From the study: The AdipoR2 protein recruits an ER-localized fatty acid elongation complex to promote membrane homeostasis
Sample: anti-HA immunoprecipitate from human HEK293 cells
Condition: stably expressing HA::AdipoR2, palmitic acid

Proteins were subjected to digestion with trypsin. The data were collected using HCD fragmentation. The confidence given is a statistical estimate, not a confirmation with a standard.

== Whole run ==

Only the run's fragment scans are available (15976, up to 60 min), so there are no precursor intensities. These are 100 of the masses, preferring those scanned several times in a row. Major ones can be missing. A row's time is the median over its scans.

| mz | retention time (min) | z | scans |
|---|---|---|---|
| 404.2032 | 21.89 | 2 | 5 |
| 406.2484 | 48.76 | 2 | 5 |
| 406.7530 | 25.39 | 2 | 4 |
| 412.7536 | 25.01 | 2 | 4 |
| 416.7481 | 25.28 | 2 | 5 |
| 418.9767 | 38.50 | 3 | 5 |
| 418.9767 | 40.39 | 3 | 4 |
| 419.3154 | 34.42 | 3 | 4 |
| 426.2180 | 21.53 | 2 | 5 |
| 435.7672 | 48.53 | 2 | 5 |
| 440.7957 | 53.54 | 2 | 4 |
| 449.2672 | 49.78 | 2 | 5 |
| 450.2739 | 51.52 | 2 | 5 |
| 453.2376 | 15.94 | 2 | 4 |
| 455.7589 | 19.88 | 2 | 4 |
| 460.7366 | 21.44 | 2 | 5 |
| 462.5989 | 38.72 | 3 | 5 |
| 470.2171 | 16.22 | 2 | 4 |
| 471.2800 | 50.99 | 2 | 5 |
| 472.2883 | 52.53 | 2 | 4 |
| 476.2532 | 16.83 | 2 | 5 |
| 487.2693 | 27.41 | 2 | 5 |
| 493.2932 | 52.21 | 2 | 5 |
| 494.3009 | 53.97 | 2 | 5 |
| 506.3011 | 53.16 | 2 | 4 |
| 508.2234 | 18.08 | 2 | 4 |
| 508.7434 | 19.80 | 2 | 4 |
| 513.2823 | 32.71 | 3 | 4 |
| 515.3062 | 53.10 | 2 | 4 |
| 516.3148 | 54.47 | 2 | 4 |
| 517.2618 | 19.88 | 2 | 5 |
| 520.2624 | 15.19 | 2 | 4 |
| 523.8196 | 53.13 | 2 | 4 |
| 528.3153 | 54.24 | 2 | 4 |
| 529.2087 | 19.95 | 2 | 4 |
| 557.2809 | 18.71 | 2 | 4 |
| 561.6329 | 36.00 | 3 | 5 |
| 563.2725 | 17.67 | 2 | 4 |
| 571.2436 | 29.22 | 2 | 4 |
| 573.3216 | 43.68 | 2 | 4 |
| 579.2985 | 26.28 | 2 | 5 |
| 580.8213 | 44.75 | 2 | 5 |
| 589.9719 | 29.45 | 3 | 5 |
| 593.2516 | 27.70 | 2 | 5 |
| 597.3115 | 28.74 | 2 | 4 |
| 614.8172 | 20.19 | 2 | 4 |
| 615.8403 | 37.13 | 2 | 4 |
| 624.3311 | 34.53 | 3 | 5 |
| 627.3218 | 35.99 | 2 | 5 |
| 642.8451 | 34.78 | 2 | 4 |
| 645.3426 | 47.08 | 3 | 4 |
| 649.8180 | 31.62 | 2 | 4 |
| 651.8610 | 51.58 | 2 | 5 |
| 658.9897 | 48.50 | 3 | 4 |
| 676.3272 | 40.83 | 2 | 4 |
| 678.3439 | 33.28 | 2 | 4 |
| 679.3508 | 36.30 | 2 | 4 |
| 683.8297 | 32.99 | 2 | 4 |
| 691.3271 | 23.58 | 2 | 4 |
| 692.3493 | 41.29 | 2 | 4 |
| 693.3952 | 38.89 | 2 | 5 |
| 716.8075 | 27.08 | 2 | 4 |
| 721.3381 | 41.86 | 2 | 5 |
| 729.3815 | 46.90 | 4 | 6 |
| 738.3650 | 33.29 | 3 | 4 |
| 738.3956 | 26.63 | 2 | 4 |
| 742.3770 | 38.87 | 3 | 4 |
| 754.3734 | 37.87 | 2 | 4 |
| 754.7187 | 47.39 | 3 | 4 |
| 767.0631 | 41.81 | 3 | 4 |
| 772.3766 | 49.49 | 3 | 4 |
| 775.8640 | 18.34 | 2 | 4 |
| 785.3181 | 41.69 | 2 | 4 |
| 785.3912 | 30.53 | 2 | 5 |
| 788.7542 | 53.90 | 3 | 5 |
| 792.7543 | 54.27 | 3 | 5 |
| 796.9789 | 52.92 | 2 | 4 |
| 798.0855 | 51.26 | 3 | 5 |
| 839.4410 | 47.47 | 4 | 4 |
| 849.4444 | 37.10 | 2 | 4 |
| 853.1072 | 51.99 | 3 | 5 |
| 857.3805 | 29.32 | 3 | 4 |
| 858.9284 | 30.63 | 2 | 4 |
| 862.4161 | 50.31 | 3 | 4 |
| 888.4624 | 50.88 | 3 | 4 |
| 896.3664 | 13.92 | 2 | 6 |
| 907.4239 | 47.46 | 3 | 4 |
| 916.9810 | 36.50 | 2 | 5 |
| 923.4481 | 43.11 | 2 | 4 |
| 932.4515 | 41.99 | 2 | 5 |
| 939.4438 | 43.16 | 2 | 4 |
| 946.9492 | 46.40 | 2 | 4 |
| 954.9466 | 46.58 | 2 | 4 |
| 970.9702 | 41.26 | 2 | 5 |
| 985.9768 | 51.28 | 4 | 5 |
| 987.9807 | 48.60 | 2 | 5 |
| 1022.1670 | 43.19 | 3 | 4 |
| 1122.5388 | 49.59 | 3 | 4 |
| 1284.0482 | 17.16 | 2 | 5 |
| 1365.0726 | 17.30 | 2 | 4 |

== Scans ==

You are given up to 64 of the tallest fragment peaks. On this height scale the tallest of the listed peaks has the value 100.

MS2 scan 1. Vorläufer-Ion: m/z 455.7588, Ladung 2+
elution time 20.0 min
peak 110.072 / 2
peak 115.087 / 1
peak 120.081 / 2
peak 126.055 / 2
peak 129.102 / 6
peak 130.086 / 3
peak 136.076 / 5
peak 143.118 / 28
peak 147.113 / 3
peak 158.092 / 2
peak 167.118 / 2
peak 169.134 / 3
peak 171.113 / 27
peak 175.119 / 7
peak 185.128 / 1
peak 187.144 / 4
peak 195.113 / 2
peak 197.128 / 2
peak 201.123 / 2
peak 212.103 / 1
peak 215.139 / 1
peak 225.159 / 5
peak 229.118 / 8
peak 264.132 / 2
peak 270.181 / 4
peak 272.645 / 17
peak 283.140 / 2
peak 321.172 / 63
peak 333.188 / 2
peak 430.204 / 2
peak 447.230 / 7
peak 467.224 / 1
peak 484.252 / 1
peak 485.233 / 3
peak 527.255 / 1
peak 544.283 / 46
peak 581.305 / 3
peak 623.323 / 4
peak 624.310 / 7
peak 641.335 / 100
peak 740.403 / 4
Peak assignments: 175.119 (y1); 333.188 (y3); 447.230 (y4); 544.283 (y5); 272.645 (y5++); 641.335 (y6); 321.172 (y6++); 740.403 (y7); 171.113 (b2); 270.181 (b3); 158.092 (y1-NH3); 430.204 (y4-NH3); 527.255 (y5-NH3); 264.132 (y5-NH3++); 623.323 (y6-H2O); 624.310 (y6-NH3); 143.118 (a2); 167.118 (internal-PP-CO); 169.134 (internal-VP-CO); 195.113 (internal-PP); 197.128 (internal-VP); 212.103 (internal-PN); 283.140 (internal-PNA); 467.224 (internal-PPNAS)
Call: GLVPPNASR
Confidence: 99%

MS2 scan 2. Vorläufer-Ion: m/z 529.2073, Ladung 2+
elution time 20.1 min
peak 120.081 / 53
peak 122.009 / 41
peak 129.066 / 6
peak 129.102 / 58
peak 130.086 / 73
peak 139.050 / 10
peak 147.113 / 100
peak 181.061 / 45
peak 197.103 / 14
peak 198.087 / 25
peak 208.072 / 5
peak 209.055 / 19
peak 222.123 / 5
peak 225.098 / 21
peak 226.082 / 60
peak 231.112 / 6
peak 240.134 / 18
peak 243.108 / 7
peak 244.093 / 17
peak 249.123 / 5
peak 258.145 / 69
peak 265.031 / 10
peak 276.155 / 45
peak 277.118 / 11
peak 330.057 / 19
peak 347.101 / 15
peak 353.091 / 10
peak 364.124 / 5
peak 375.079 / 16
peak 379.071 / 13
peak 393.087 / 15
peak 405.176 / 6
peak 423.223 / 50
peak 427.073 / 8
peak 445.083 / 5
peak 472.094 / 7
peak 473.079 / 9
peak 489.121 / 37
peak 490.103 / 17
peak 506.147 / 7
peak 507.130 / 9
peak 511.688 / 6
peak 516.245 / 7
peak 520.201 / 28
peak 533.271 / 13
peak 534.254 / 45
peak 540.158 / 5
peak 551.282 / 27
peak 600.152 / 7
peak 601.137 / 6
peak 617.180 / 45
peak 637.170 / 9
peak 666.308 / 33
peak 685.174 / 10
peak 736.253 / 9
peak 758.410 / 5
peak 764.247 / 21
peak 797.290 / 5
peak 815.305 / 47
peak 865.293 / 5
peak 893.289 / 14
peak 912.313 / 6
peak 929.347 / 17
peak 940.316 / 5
Peak assignments: 147.113 (y1); 276.155 (y2); 423.223 (y3); 551.282 (y4); 666.308 (y5); 815.305 (y6); 929.347 (y7); 243.108 (b2); 507.130 (b4); 129.102 (y1-H2O); 130.086 (y1-NH3); 258.145 (y2-H2O); 533.271 (y4-H2O); 534.254 (y4-NH3); 797.290 (y6-H2O); 912.313 (y7-NH3); 225.098 (b2-H2O); 226.082 (b2-NH3); 375.079 (b3-NH3); 489.121 (b4-H2O); 490.103 (b4-NH3); 617.180 (b5-H2O); 764.247 (b6-H2O); 893.289 (b7-H2O); 520.201 (parent-H2O++); 244.093 (internal-DQ); 249.123 (internal-FE-CO); 265.031 (internal-C[Methylthio]D); 277.118 (internal-FE); 379.071 (internal-NC[Methylthio]D); 393.087 (internal-C[Methylthio]DQ); 405.176 (internal-QFE); 540.158 (internal-C[Methylthio]DQF); 120.081 (F immonium)
Call: QNC[Methylthio]DQFEK
Confidence: 99%

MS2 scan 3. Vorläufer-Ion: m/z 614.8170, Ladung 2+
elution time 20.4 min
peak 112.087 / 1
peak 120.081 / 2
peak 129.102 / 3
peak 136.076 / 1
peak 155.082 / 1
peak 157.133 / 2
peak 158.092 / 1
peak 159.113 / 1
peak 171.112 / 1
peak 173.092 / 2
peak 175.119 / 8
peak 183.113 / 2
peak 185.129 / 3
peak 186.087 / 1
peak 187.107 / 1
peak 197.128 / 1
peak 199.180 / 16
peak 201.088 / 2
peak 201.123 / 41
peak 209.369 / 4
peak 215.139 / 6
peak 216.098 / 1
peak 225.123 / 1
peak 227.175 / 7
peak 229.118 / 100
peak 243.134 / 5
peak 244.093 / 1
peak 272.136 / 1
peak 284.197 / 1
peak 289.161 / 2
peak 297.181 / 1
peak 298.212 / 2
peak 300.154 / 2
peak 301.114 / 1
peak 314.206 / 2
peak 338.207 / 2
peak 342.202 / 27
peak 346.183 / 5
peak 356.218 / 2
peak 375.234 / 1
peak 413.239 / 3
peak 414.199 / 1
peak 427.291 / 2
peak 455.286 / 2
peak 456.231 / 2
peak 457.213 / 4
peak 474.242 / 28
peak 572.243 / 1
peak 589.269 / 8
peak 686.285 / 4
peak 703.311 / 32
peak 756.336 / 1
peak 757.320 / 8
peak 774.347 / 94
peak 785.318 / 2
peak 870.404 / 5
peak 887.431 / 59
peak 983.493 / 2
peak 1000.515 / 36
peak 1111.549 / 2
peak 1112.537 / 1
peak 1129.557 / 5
Peak assignments: 175.119 (y1); 289.161 (y2); 346.183 (y3); 474.242 (y4); 589.269 (y5); 703.311 (y6); 774.347 (y7); 887.431 (y8); 1000.515 (y9); 1129.557 (y10); 229.118 (b2); 342.202 (b3); 455.286 (b4); 158.092 (y1-NH3); 272.136 (y2-NH3); 456.231 (y4-H2O); 457.213 (y4-NH3); 572.243 (y5-NH3); 686.285 (y6-NH3); 756.336 (y7-H2O); 757.320 (y7-NH3); 870.404 (y8-NH3); 983.493 (y9-NH3); 1111.549 (y10-H2O); 1112.537 (y10-NH3); 201.123 (a2); 314.206 (a3); 427.291 (a4); 157.133 (internal-IA-CO); 185.129 (internal-IA); 186.087 (internal-AN); 199.180 (internal-II-CO); 215.139 (internal-EI-CO); 216.098 (internal-DQ-CO); 225.123 (internal-EI-H2O); 227.175 (internal-II); 243.134 (internal-EI); 244.093 (internal-DQ); 298.212 (internal-IIA); 301.114 (internal-AND); 338.207 (internal-EII-H2O); 356.218 (internal-EII); 414.199 (internal-IAND); 112.087 (R-NH3 immonium)
Call: VEIIANDQGNR
Confidence: 75%
Lower-ranked matches: VEILANDQGNR (confidence 25%)
The I/L forms fit the peaks equally well.

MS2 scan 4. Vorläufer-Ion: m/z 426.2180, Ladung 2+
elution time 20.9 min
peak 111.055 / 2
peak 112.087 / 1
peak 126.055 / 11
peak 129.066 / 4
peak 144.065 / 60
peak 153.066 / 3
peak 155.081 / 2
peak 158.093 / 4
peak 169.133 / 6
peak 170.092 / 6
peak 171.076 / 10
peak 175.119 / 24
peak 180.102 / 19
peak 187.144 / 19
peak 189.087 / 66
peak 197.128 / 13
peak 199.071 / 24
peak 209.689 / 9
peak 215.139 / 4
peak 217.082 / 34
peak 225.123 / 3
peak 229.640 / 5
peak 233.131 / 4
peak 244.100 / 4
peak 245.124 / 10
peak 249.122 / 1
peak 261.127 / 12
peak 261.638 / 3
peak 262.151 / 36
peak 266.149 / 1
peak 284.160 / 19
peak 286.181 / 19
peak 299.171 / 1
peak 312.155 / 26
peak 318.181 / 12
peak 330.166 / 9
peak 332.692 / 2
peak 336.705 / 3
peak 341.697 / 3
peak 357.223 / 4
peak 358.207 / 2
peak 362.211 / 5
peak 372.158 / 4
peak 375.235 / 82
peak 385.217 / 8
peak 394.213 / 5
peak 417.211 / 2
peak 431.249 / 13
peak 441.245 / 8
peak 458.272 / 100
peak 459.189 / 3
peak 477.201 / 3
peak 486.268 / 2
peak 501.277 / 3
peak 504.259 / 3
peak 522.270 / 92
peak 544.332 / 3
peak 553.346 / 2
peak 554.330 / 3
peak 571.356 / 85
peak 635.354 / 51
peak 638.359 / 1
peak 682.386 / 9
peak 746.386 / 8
Peak assignments: 175.119 (y1); 262.151 (y2); 375.235 (y3); 522.270 (y4); 261.638 (y4++); 635.354 (y5); 318.181 (y5++); 217.082 (b2); 330.166 (b3); 477.201 (b4); 158.093 (y1-NH3); 245.124 (y2-NH3); 357.223 (y3-H2O); 358.207 (y3-NH3); 458.272 (y4-CH4SO); 504.259 (y4-H2O); 229.640 (y4-CH4SO++); 571.356 (y5-CH4SO); 286.181 (y5-CH4SO++); 199.071 (b2-H2O); 312.155 (b3-H2O); 459.189 (b4-H2O); 189.087 (a2); 417.211 (parent-H2O++); 187.144 (internal-TL-CO); 197.128 (internal-TL-H2O); 215.139 (internal-TL); 233.131 (internal-LM[Oxidation]-CO); 261.127 (internal-LM[Oxidation]); 112.087 (R-NH3 immonium)
Call: DTLM[Oxidation]ISR
Confidence: 99%

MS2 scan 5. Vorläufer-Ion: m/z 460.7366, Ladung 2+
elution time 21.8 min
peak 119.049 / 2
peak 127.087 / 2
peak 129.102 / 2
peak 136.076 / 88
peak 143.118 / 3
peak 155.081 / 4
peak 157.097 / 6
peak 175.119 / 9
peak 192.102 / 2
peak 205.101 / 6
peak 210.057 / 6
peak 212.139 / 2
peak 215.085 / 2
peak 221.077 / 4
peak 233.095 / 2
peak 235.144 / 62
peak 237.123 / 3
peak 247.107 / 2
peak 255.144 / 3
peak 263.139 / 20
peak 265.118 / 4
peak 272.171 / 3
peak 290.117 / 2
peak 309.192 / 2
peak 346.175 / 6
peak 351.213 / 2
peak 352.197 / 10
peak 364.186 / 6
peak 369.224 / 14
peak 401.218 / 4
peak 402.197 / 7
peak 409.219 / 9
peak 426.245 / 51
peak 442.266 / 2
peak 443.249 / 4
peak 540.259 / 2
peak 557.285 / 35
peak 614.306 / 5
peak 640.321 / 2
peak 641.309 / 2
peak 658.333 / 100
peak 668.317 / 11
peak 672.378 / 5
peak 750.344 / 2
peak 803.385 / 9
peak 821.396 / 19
Peak assignments: 175.119 (y1); 272.171 (y2); 369.224 (y3); 426.245 (y4); 557.285 (y5); 658.333 (y6); 821.396 (y7); 263.139 (b2); 364.186 (b3); 255.144 (y2-NH3); 351.213 (y3-H2O); 352.197 (y3-NH3); 409.219 (y4-NH3); 540.259 (y5-NH3); 640.321 (y6-H2O); 641.309 (y6-NH3); 803.385 (y7-H2O); 402.197 (y7-H2O++); 346.175 (b3-H2O); 235.144 (a2); 127.087 (internal-GP-CO); 155.081 (internal-GP); 205.101 (internal-TM-CO); 215.085 (internal-TM-H2O); 233.095 (internal-TM); 237.123 (internal-YT-CO); 247.107 (internal-YT-H2O); 265.118 (internal-YT); 290.117 (internal-TMG); 136.076 (Y immonium)
Call: VYTMGPPR
Confidence: 99%

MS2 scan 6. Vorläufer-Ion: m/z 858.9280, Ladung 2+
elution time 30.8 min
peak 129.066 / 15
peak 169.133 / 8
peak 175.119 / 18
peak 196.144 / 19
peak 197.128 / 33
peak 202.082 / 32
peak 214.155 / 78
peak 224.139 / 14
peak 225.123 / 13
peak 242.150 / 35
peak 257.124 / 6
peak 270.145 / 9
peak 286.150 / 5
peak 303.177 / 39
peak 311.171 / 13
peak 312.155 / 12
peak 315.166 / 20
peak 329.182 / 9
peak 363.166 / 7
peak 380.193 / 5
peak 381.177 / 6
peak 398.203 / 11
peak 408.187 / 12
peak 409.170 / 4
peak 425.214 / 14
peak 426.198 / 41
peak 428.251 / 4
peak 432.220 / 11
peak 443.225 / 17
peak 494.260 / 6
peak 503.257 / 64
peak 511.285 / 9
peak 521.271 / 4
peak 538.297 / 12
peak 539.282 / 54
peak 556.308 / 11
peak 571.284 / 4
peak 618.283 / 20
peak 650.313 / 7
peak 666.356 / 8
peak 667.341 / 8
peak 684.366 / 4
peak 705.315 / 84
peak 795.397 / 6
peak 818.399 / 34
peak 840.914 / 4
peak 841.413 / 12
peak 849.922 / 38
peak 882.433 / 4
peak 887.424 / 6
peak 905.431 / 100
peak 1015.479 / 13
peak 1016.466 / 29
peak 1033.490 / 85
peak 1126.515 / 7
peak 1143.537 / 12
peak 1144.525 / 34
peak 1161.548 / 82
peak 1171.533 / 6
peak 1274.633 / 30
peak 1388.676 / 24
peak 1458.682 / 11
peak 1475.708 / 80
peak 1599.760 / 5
Peak assignments: 175.119 (y1); 303.177 (y2); 432.220 (y3); 503.257 (y4); 618.283 (y5); 705.315 (y6); 818.399 (y7); 905.431 (y8); 1033.490 (y9); 1161.548 (y10); 1274.633 (y11); 1388.676 (y12); 1475.708 (y13); 242.150 (b2); 329.182 (b3); 443.225 (b4); 556.308 (b5); 684.366 (b6); 286.150 (y2-NH3); 887.424 (y8-H2O); 1015.479 (y9-H2O); 1016.466 (y9-NH3); 1143.537 (y10-H2O); 1144.525 (y10-NH3); 1458.682 (y13-NH3); 224.139 (b2-H2O); 225.123 (b2-NH3); 311.171 (b3-H2O); 312.155 (b3-NH3); 425.214 (b4-H2O); 426.198 (b4-NH3); 538.297 (b5-H2O); 539.282 (b5-NH3); 666.356 (b6-H2O); 667.341 (b6-NH3); 795.397 (b7-NH3); 882.433 (b8-NH3); 214.155 (a2); 849.922 (parent-H2O++); 202.082 (internal-SN); 257.124 (internal-QQ); 315.166 (internal-ISN); 428.251 (internal-ISNL)
Call: QISNLQQSISDAEQR
Confidence: 99%

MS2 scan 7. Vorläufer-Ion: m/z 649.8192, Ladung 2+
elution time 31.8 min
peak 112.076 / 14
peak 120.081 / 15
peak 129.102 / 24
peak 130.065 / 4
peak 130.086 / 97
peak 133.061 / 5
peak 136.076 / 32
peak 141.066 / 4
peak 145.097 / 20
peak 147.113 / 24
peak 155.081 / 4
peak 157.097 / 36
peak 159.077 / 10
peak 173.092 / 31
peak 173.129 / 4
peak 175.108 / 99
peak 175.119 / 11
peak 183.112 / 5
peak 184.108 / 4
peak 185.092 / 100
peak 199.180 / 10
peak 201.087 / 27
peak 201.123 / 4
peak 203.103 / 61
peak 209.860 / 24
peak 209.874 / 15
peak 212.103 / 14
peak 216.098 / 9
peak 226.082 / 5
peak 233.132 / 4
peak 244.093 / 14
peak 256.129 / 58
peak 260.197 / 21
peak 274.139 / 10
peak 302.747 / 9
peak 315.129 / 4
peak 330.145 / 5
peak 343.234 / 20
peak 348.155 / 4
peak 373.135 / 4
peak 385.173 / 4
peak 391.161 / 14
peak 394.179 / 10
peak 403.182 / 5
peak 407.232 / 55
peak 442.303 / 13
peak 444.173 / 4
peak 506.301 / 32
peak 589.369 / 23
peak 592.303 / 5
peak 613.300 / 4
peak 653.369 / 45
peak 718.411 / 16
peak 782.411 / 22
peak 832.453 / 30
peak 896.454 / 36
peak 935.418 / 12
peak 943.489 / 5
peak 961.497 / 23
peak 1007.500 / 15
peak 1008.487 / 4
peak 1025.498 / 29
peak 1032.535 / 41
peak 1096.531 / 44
Peak assignments: 147.113 (y1); 260.197 (y2); 407.232 (y3); 506.301 (y4); 653.369 (y5); 782.411 (y6); 896.454 (y7); 1025.498 (y8); 1096.531 (y9); 203.103 (b2); 274.139 (b3); 403.182 (b4); 129.102 (y1-H2O); 130.086 (y1-NH3); 343.234 (y3-CH4SO); 442.303 (y4-CH4SO); 589.369 (y5-CH4SO); 718.411 (y6-CH4SO); 832.453 (y7-CH4SO); 961.497 (y8-CH4SO); 1032.535 (y9-CH4SO); 185.092 (b2-H2O); 256.129 (b3-H2O); 385.173 (b4-H2O); 175.108 (a2); 145.097 (internal-TA-CO); 155.081 (internal-TA-H2O); 173.092 (internal-TA); 201.087 (internal-AE); 216.098 (internal-EN-CO); 226.082 (internal-EN-H2O); 244.093 (internal-EN); 315.129 (internal-AEN); 373.135 (internal-ENE); 391.161 (internal-NEF); 394.179 (internal-FVM[Oxidation]); 444.173 (internal-AENE); 120.081 (F immonium)
Call: TTAENEFVM[Oxidation]LK
Confidence: 99%

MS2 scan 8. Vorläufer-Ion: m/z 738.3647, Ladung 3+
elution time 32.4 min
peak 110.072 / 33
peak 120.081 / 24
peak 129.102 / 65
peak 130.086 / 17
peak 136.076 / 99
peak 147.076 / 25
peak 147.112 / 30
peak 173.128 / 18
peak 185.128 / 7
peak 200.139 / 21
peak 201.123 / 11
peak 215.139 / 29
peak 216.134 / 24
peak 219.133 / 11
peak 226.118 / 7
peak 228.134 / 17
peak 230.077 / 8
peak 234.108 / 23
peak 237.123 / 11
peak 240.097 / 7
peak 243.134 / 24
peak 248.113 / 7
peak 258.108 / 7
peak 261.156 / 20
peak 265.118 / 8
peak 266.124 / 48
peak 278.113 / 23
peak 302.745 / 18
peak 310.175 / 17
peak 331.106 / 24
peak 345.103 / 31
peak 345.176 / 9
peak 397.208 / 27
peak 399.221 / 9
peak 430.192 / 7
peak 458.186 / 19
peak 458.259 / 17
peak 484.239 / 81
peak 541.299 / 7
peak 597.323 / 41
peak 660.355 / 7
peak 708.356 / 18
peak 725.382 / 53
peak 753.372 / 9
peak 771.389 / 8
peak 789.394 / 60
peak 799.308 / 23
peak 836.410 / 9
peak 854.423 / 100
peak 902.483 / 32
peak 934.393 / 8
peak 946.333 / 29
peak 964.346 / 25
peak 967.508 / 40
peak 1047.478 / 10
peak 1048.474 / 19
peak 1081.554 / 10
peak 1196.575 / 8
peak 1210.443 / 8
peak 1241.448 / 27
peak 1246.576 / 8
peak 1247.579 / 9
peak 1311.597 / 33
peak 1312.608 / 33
Peak assignments: 147.112 (y1); 310.175 (y2); 397.208 (y3); 484.239 (y4); 597.323 (y5); 725.382 (y6); 854.423 (y7); 967.508 (y8); 1081.554 (y9); 1196.575 (y10); 1311.597 (y11); 216.134 (b2); 345.176 (b3); 458.259 (b4); 660.355 (b6); 789.394 (b7); 902.483 (b8); 1246.576 (b11); 129.102 (y1-H2O); 130.086 (y1-NH3); 147.076 (y2-NH3++); 234.108 (y4-NH3++); 708.356 (y6-NH3); 836.410 (y7-H2O); 541.299 (b5-H2O); 771.389 (b7-H2O); 173.128 (internal-IS-CO); 200.139 (internal-NI-CO); 201.123 (internal-IS); 215.139 (internal-LT); 228.134 (internal-NI); 230.077 (internal-N[Deamidated]N); 240.097 (internal-EQ-H2O); 243.134 (internal-EL); 258.108 (internal-EQ); 345.103 (internal-DN[Deamidated]N); 458.186 (internal-IDN[Deamidated]N); 136.076 (Y immonium); 1247.579 (b11 isotope); 1312.608 (y11 isotope)
Call: SKELTTEIDN[Deamidated]NIEQISSYK
Confidence: 80%
Lower-ranked matches: SKELTTEIDNN[Deamidated]IEQISSYK (confidence 20%)
The fragments leave the site open.

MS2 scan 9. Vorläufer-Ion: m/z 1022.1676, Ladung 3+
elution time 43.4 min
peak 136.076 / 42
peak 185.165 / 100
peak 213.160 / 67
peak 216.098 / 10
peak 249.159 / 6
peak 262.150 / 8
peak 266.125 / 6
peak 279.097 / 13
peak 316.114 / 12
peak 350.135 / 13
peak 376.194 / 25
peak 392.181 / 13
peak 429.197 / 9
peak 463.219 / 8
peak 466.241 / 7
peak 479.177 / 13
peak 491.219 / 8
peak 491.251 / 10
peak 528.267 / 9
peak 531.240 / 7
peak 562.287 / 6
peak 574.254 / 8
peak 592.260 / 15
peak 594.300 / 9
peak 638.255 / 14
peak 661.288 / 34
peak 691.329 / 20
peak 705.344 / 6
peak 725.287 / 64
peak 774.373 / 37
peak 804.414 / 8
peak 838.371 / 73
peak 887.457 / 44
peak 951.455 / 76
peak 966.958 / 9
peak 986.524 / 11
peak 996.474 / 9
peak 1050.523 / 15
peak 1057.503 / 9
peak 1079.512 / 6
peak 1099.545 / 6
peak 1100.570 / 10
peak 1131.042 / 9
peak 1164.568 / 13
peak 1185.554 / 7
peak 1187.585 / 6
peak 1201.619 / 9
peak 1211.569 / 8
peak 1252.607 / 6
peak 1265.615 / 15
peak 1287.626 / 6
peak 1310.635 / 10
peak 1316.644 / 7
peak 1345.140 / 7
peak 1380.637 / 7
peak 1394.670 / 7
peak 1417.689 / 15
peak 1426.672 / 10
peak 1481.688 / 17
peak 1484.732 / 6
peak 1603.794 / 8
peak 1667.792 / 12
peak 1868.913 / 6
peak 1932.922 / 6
Peak assignments: 262.150 (y2); 376.194 (y3); 491.219 (y4); 638.255 (y5); 725.287 (y6); 838.371 (y7); 951.455 (y8); 1050.523 (y9); 1164.568 (y10); 1265.615 (y11); 1380.637 (y12); 1481.688 (y13); 1667.792 (y15); 1932.922 (y17); 966.958 (y17++); 1131.042 (y20++); 1187.585 (y21++); 1426.672 (y25++); 213.160 (b2); 491.251 (b4); 562.287 (b5); 691.329 (b6); 804.414 (b7); 1484.732 (b13); 574.254 (y5-CH4SO); 661.288 (y6-CH4SO); 774.373 (y7-CH4SO); 887.457 (y8-CH4SO); 986.524 (y9-CH4SO); 1100.570 (y10-CH4SO); 1201.619 (y11-CH4SO); 1316.644 (y12-CH4SO); 1417.689 (y13-CH4SO); 1603.794 (y15-CH4SO); 1868.913 (y17-CH4SO); 1394.670 (y25-CH4SO++); 185.165 (a2); 216.098 (internal-SQ); 266.125 (internal-HQ); 279.097 (internal-YD); 316.114 (internal-DAE); 350.135 (internal-YDA); 392.181 (internal-LYD); 429.197 (internal-DAEI); 463.219 (internal-LYDA); 466.241 (internal-SQIH); 479.177 (internal-YDAE); 136.076 (Y immonium)
Call: VLYDAEISQIHQSVTDTNVILSM[Oxidation]DNSR
Confidence: 99%

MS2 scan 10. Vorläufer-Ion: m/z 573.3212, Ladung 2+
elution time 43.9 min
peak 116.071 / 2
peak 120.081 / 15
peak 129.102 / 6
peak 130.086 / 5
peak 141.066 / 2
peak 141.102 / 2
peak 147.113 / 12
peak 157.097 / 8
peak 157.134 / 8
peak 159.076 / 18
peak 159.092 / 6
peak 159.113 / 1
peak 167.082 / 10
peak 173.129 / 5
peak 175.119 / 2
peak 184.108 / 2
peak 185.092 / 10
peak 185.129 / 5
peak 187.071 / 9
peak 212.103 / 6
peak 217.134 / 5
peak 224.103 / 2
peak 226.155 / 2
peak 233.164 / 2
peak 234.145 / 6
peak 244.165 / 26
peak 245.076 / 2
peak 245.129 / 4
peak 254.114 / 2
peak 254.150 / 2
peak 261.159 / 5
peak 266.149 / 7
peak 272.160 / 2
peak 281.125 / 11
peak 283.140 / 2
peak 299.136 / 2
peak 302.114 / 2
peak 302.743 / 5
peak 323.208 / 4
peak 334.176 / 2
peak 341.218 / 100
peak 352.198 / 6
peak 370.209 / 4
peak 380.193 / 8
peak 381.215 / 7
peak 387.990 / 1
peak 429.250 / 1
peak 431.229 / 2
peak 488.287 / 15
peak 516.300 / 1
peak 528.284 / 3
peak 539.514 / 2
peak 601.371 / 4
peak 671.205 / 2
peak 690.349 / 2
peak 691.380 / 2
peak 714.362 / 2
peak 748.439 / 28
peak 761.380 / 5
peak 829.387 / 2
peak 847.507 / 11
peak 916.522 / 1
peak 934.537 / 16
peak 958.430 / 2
Peak assignments: 147.113 (y1); 244.165 (y2); 341.218 (y3); 488.287 (y4); 601.371 (y5); 748.439 (y6); 847.507 (y7); 934.537 (y8); 516.300 (y9++); 212.103 (b3); 299.136 (b4); 129.102 (y1-H2O); 130.086 (y1-NH3); 226.155 (y2-H2O); 323.208 (y3-H2O); 916.522 (y8-H2O); 281.125 (b4-H2O); 380.193 (b5-H2O); 184.108 (a3); 157.097 (internal-PS-CO); 167.082 (internal-PS-H2O); 185.092 (internal-PS); 217.134 (internal-FP-CO); 233.164 (internal-FI-CO); 245.129 (internal-FP); 261.159 (internal-FI); 334.176 (internal-SVF); 431.229 (internal-PSVF); 691.380 (internal-PSVFIF); 120.081 (F immonium)
Call: GGPSVFIFPPK
Confidence: 50%
Lower-ranked matches: GGPSVFLFPPK (confidence 50%)
The I/L forms fit the peaks equally well.

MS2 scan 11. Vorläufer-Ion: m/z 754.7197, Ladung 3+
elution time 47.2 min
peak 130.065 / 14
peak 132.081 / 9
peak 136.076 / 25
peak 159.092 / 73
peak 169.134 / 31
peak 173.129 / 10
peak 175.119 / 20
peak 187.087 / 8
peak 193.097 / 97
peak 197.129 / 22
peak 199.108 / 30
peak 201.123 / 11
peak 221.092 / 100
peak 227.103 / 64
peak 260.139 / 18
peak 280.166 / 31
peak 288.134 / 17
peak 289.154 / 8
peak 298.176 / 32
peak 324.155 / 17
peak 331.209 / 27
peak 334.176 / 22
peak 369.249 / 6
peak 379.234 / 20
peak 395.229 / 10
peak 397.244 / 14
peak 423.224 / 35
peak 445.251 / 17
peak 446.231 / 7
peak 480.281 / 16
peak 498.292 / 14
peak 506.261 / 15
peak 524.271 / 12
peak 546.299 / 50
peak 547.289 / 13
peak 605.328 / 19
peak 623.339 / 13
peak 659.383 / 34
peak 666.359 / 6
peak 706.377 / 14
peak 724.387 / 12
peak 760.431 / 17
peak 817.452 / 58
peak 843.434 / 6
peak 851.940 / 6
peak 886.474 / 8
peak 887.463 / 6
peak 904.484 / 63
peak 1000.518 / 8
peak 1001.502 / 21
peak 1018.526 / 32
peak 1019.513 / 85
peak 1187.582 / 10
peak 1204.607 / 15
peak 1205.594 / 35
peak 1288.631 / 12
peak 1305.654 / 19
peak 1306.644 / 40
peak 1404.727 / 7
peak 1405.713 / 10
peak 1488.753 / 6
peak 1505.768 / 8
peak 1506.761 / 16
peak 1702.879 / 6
Peak assignments: 175.119 (y1); 331.209 (y3); 445.251 (y4); 546.299 (y5); 659.383 (y6); 760.431 (y7); 817.452 (y8); 904.484 (y9); 1019.513 (y10); 1205.594 (y11); 1306.644 (y12); 1405.713 (y13); 1506.761 (y14); 1702.879 (y16); 851.940 (y16++); 221.092 (b2); 334.176 (b3); 886.474 (y9-H2O); 887.463 (y9-NH3); 1001.502 (y10-H2O); 1187.582 (y11-H2O); 1288.631 (y12-H2O); 1488.753 (y14-H2O); 843.434 (y16-NH3++); 193.097 (a2); 169.134 (internal-PV-CO); 173.129 (internal-VT-CO); 197.129 (internal-PV); 199.108 (internal-PE-CO); 201.123 (internal-VT); 227.103 (internal-PE); 260.139 (internal-TW-CO); 280.166 (internal-PVT-H2O); 288.134 (internal-TW); 298.176 (internal-PVT); 324.155 (internal-PEP); 397.244 (internal-PVTV); 423.224 (internal-PEPV); 498.292 (internal-PVTVT); 524.271 (internal-PEPVT); 623.339 (internal-PEPVTV); 136.076 (Y immonium); 159.092 (W immonium)
Call: GYLPEPVTVTWN[Deamidated]SGTLTNGVR
Confidence: 25%
Lower-ranked matches: GYLPEPVTVTWNSGTLTNGVR selected as M+1 (confidence 5%)
Either deamidation, or the instrument picked a heavier isotope.

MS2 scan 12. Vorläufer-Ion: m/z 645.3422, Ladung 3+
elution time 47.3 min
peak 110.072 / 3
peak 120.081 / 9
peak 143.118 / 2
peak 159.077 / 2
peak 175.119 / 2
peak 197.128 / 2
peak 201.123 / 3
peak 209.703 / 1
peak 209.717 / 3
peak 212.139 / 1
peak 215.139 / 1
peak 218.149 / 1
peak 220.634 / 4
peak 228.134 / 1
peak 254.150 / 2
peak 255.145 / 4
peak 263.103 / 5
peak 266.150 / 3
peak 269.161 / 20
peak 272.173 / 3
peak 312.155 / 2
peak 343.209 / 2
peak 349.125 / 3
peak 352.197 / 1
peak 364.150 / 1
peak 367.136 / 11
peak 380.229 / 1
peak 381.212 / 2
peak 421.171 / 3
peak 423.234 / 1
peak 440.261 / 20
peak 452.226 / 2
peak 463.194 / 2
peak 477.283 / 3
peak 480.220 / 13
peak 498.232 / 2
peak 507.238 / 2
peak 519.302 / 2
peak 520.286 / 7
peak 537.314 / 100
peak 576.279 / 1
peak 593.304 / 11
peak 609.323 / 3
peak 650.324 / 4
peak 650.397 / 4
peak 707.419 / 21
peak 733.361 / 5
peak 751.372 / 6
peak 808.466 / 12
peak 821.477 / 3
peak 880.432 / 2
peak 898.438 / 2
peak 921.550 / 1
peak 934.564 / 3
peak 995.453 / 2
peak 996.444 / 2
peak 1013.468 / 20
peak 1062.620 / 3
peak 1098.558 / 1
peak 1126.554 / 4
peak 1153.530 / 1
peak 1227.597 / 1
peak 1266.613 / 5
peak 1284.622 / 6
Peak assignments: 175.119 (y1); 272.173 (y2); 343.209 (y3); 440.261 (y4); 220.634 (y4++); 537.314 (y5); 269.161 (y5++); 650.397 (y6); 707.419 (y7); 808.466 (y8); 921.550 (y9); 367.136 (b3); 480.220 (b4); 593.304 (b5); 650.324 (b6); 751.372 (b7); 898.438 (b8); 1013.468 (b9); 507.238 (b9++); 1126.554 (b10); 1227.597 (b11); 1284.622 (b12); 255.145 (y2-NH3); 423.234 (y4-NH3); 520.286 (y5-NH3); 349.125 (b3-H2O); 463.194 (b4-NH3); 576.279 (b5-NH3); 733.361 (b7-H2O); 880.432 (b8-H2O); 995.453 (b9-H2O); 996.444 (b9-NH3); 498.232 (b9-H2O++); 1266.613 (b12-H2O); 452.226 (a4); 1098.558 (a10); 159.077 (internal-GT); 197.128 (internal-LT-H2O); 215.139 (internal-LT); 263.103 (internal-FD); 266.150 (internal-PPA); 364.150 (internal-TFD); 421.171 (internal-GTFD); 110.072 (H immonium); 120.081 (F immonium)
Call: DNHLLGTFDLTGIPPAPR
Confidence: 99%

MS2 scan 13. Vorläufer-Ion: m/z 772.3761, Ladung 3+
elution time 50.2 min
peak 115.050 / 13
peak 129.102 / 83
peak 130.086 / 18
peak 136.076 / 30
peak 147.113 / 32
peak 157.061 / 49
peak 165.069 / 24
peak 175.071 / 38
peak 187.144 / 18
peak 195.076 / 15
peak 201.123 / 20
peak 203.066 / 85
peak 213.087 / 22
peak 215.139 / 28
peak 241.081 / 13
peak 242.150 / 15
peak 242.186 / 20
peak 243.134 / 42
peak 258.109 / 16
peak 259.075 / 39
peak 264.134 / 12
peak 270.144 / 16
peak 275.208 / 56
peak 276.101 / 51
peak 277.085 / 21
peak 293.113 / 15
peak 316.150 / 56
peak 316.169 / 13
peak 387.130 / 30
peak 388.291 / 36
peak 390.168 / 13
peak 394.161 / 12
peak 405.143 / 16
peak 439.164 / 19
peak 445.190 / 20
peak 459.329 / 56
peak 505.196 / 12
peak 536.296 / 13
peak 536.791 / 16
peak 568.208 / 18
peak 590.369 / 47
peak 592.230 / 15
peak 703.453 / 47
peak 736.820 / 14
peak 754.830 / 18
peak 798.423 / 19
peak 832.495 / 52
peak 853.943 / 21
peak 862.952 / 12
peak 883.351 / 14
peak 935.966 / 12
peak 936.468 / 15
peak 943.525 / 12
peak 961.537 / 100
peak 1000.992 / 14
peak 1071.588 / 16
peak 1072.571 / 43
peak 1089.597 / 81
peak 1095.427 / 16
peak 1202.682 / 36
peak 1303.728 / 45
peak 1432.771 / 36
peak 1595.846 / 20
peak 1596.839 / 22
Peak assignments: 147.113 (y1); 275.208 (y2); 388.291 (y3); 459.329 (y4); 590.369 (y5); 703.453 (y6); 832.495 (y7); 961.537 (y8); 1089.597 (y9); 1202.682 (y10); 1303.728 (y11); 1432.771 (y12); 1595.846 (y13); 798.423 (y13++); 935.966 (y15++); 203.066 (b2); 316.150 (b3); 445.190 (b4); 592.230 (b5); 883.351 (b7); 129.102 (y1-H2O); 130.086 (y1-NH3); 943.525 (y8-H2O); 1071.588 (y9-H2O); 1072.571 (y9-NH3); 536.296 (y9-H2O++); 536.791 (y9-NH3++); 853.943 (y14-NH3++); 1095.427 (b9-H2O); 175.071 (a2); 187.144 (internal-TL-CO); 215.139 (internal-TL); 242.150 (internal-LQ); 242.186 (internal-LK); 243.134 (internal-LE); 258.109 (internal-QE); 259.075 (internal-EM[Oxidation]-H2O); 276.101 (internal-M[Oxidation]Q); 277.085 (internal-EM[Oxidation]); 293.113 (internal-YE); 316.169 (internal-LMA); 387.130 (internal-EM[Oxidation]Q-H2O); 390.168 (internal-LEM[Oxidation]); 394.161 (internal-YET); 405.143 (internal-EM[Oxidation]Q); 439.164 (internal-M[Oxidation]QY); 505.196 (internal-DLEM[Oxidation]); 568.208 (internal-EM[Oxidation]QY); 136.076 (Y immonium); 936.468 (y15++ isotope); 1596.839 (y13 isotope)
Call: SDLEM[Oxidation]QYETLQEELMALKK
Confidence: 99%

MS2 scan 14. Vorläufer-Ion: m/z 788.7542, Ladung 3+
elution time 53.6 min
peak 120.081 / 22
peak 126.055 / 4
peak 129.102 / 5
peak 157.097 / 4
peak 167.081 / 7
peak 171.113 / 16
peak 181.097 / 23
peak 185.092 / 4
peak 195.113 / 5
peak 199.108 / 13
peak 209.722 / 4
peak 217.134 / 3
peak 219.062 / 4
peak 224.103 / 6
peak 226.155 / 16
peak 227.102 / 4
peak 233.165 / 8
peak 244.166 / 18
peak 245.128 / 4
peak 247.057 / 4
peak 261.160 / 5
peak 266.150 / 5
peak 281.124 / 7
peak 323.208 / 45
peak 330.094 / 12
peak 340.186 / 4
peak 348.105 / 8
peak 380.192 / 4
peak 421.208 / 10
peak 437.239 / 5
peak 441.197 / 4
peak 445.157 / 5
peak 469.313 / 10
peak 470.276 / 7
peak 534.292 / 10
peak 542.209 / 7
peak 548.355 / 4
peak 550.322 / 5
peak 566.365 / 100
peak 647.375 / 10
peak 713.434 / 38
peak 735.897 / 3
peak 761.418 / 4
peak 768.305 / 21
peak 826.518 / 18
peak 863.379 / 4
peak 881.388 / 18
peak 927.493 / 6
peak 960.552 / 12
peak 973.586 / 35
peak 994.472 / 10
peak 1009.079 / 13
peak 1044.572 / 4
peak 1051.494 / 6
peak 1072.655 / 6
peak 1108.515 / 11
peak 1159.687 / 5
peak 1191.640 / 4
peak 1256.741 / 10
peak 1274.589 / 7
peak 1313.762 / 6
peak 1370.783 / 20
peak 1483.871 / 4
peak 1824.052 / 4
Peak assignments: 244.166 (y2); 469.313 (y4); 566.365 (y5); 713.434 (y6); 826.518 (y7); 973.586 (y8); 1072.655 (y9); 1159.687 (y10); 1256.741 (y11); 1313.762 (y12); 1370.783 (y13); 1483.871 (y14); 960.552 (y18++); 1009.079 (y19++); 199.108 (b2); 348.105 (b3); 445.157 (b4); 542.209 (b5); 768.305 (b7); 881.388 (b8); 994.472 (b9); 1051.494 (b10); 1108.515 (b11); 129.102 (y1-H2O); 226.155 (y2-H2O); 181.097 (b2-H2O); 330.094 (b3-H2O); 863.379 (b8-H2O); 1274.589 (b13-H2O); 171.113 (a2); 157.097 (internal-PS-CO); 167.081 (internal-PS-H2O); 185.092 (internal-PS); 195.113 (internal-PP); 217.134 (internal-FP-CO); 219.062 (internal-C[Methylthio]P-CO); 227.102 (internal-PE); 233.165 (internal-FI-CO); 245.128 (internal-FP); 247.057 (internal-C[Methylthio]P); 261.160 (internal-FI); 323.208 (internal-PPK); 340.186 (internal-PEL); 421.208 (internal-PPPE); 437.239 (internal-PPEL); 470.276 (internal-FPPK); 534.292 (internal-PPPEL); 550.322 (internal-PPELL); 647.375 (internal-PPPELL); 120.081 (F immonium)
Call: PTC[Methylthio]PPPELLGGPSVFIFPPKPK
Confidence: 99%

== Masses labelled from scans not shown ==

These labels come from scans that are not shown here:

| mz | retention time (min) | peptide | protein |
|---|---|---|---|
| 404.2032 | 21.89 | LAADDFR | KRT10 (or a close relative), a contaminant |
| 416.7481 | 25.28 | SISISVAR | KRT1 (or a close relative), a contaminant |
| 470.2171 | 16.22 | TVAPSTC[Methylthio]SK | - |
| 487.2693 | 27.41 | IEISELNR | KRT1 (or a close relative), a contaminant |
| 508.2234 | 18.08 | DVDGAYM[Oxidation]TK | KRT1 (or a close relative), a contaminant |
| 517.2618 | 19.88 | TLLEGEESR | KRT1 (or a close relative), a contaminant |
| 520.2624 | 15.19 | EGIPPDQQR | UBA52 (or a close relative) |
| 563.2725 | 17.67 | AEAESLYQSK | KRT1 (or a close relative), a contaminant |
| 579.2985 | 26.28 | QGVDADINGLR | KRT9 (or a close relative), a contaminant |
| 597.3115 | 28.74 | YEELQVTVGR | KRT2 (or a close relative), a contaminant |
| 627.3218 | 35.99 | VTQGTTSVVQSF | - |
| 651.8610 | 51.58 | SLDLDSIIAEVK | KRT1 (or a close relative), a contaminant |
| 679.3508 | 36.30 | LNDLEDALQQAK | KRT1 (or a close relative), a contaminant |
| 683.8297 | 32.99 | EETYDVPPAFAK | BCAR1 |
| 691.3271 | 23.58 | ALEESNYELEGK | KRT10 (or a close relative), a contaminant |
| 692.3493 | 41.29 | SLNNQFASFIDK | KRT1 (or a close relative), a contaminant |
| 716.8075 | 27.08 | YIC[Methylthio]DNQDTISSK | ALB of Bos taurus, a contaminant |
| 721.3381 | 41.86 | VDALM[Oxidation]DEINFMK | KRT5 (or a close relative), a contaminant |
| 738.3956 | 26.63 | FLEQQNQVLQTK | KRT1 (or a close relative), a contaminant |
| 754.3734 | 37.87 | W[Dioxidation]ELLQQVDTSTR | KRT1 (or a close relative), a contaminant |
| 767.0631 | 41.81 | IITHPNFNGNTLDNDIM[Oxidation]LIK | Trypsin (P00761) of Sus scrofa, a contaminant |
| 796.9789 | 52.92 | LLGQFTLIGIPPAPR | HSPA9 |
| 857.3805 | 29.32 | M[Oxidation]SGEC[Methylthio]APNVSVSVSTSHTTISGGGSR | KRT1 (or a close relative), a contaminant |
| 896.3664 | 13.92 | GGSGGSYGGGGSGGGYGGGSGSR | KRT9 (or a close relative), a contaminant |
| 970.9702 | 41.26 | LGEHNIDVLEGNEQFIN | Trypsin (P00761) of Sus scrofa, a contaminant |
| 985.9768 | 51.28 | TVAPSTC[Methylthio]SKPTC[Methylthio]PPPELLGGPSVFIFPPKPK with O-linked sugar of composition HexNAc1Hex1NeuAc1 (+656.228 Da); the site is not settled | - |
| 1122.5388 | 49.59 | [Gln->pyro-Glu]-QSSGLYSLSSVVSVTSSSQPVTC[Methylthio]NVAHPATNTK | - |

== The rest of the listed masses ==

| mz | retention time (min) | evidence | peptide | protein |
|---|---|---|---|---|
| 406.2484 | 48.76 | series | likely an ethoxylated polymer, one of a series 44.026 Da apart in neutral mass | - |
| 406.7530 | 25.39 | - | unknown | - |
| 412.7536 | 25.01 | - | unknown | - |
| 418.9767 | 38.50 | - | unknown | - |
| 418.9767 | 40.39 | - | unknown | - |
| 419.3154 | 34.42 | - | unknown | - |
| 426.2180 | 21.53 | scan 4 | DTLM[Oxidation]ISR | - |
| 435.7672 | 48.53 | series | likely an ethoxylated polymer, one of a series 44.026 Da apart in neutral mass | - |
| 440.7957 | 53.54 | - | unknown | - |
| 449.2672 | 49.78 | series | likely an ethoxylated polymer, one of a series 44.026 Da apart in neutral mass | - |
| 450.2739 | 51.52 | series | likely an ethoxylated polymer, one of a series 44.026 Da apart in neutral mass | - |
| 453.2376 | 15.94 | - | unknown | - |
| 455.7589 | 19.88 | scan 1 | GLVPPNASR | LGALS7 |
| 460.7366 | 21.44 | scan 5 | VYTMGPPR | - |
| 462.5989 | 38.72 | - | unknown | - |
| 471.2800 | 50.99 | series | likely an ethoxylated polymer, one of a series 44.026 Da apart in neutral mass | - |
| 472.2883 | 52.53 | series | likely an ethoxylated polymer, one of a series 44.026 Da apart in neutral mass | - |
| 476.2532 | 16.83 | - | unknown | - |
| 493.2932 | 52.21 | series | likely an ethoxylated polymer, one of a series 44.026 Da apart in neutral mass | - |
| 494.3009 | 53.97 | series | likely an ethoxylated polymer, one of a series 44.026 Da apart in neutral mass | - |
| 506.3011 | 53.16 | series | likely an ethoxylated polymer, one of a series 44.026 Da apart in neutral mass | - |
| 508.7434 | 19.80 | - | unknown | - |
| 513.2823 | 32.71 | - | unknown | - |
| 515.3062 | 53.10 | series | likely an ethoxylated polymer, one of a series 44.026 Da apart in neutral mass | - |
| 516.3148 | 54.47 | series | likely an ethoxylated polymer, one of a series 44.026 Da apart in neutral mass | - |
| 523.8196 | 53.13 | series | likely an ethoxylated polymer, one of a series 44.026 Da apart in neutral mass | - |
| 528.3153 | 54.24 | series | likely an ethoxylated polymer, one of a series 44.026 Da apart in neutral mass | - |
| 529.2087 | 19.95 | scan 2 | QNC[Methylthio]DQFEK | ALB of Bos taurus, a contaminant |
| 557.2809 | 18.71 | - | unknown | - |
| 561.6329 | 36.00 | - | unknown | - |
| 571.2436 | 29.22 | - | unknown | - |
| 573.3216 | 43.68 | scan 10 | GGPSVFIFPPK (I or L uncertain) | - |
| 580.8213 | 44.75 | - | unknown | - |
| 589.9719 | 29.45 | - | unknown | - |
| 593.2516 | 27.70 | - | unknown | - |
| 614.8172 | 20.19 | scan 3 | VEIIANDQGNR (I or L uncertain) | HSPA1A (or a close relative) |
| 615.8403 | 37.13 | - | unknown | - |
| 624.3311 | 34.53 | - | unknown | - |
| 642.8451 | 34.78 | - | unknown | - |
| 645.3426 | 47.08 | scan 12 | DNHLLGTFDLTGIPPAPR | HSPA5 |
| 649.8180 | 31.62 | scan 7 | TTAENEFVM[Oxidation]LK | KRT5 (or a close relative), a contaminant |
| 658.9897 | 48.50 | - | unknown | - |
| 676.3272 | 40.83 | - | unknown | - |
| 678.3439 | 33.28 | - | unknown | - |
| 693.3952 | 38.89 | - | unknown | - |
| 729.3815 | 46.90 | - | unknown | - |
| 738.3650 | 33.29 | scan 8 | SKELTTEIDN[Deamidated]NIEQISSYK (site uncertain) | KRT10 (or a close relative), a contaminant |
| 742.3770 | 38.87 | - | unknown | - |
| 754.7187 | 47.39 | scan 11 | GYLPEPVTVTWN[Deamidated]SGTLTNGVR (only a guess) | - |
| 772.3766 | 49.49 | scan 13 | SDLEM[Oxidation]QYETLQEELMALKK | KRT9 (or a close relative), a contaminant |
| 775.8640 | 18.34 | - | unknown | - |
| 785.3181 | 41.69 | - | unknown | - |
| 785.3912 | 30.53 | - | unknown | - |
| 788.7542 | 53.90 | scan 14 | PTC[Methylthio]PPPELLGGPSVFIFPPKPK | - |
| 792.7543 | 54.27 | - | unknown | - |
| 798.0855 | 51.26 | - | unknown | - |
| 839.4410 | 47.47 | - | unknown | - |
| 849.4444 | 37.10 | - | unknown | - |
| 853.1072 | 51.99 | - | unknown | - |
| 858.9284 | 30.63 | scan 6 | QISNLQQSISDAEQR | KRT1 (or a close relative), a contaminant |
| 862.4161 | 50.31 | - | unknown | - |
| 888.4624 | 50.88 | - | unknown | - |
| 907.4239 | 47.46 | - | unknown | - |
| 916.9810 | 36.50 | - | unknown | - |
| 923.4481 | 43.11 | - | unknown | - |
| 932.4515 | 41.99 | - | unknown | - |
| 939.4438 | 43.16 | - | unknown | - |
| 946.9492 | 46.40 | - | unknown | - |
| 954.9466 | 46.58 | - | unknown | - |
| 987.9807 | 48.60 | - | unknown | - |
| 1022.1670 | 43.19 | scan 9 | VLYDAEISQIHQSVTDTNVILSM[Oxidation]DNSR | KRT2 (or a close relative), a contaminant |
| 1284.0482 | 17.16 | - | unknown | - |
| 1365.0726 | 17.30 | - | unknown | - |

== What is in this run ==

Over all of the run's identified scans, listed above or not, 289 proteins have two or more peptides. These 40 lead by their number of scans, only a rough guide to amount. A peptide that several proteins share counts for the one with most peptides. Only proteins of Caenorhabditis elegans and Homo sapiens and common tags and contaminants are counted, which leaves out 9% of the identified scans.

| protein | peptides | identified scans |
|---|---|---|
| Keratin, type II cytoskeletal 1 (KRT1, P04264), a common contaminant | 98 | 328 |
| Keratin, type I cytoskeletal 9 (KRT9, P35527), a common contaminant | 71 | 228 |
| Keratin, type I cytoskeletal 10 (KRT10, P13645), a common contaminant | 70 | 220 |
| Keratin, type II cytoskeletal 2 epidermal (KRT2, P35908), a common contaminant | 73 | 175 |
| Trypsin (P00761, Sus scrofa), a common contaminant | 36 | 141 |
| Desmoplakin (DSP, P15924) | 96 | 114 |
| Albumin (ALB, P02769, Bos taurus), a common contaminant | 48 | 110 |
| Heat shock 70 kDa protein 1A (HSPA1A, P0DMV8) | 38 | 110 |
| Keratin, type I cytoskeletal 14 (KRT14, P02533), a common contaminant | 42 | 106 |
| Keratin, type II cytoskeletal 5 (KRT5, P13647), a common contaminant | 41 | 99 |
| Stress-70 protein, mitochondrial (HSPA9, P38646) | 34 | 66 |
| Keratin, type I cytoskeletal 16 (KRT16, P08779), a common contaminant | 30 | 65 |
| Heat shock cognate 71 kDa protein (HSPA8, P11142) | 27 | 60 |
| Keratin, type II cytoskeletal 6A (KRT6A, P02538), a common contaminant | 29 | 59 |
| Breast cancer anti-estrogen resistance protein 1 (BCAR1, P56945) | 34 | 57 |
| Albumin (ALB, P02768) | 32 | 52 |
| Endoplasmic reticulum chaperone BiP (HSPA5, P11021) | 31 | 51 |
| Immunoglobulin G-binding protein A (spa, P38507, Staphylococcus aureus), a common contaminant | 24 | 50 |
| Hornerin (HRNR, Q86YZ3), a common contaminant | 34 | 46 |
| Filaggrin-2 (FLG2, Q5D862), a common contaminant | 29 | 45 |
| Desmoglein-1 (DSG1, Q02413), a common contaminant | 24 | 39 |
| Junction plakoglobin (JUP, P14923) | 25 | 37 |
| Serpin B3 (SERPINB3, P29508) | 19 | 33 |
| Protein S100-A7 (S100A7, P31151) | 11 | 30 |
| Keratin, type I cytoskeletal 17 (KRT17, Q04695), a common contaminant | 18 | 28 |
| Filaggrin (FLG, P20930), a common contaminant | 24 | 27 |
| Protein-glutamine gamma-glutamyltransferase E (TGM3, Q08188) | 19 | 25 |
| Actin, cytoplasmic 2 (ACTG1, P63261) | 15 | 25 |
| Lactotransferrin (LTF, P02788) | 23 | 23 |
| Protein S100-A9 (S100A9, P06702) | 7 | 23 |
| Annexin A2 (ANXA2, P07355) | 18 | 22 |
| Adiponectin receptor protein 2 (ADIPOR2, Q86V24) | 9 | 22 |
| Protein S100-A8 (S100A8, P05109) | 7 | 22 |
| Keratin, type II cytoskeletal 1b (KRT77, Q7Z794), a common contaminant | 16 | 21 |
| Cystatin-A (CSTA, P01040) | 11 | 18 |
| Keratin, type II cytoskeletal 78 (KRT78, Q8N1N4), a common contaminant | 16 | 17 |
| Caspase-14 (CASP14, P31944), a common contaminant | 15 | 17 |
| 14-3-3 protein sigma (SFN, P31947) | 11 | 17 |
| Desmocollin-1 (DSC1, Q08554), a common contaminant | 12 | 16 |
| Cathepsin D (CTSD, P07339) | 12 | 16 |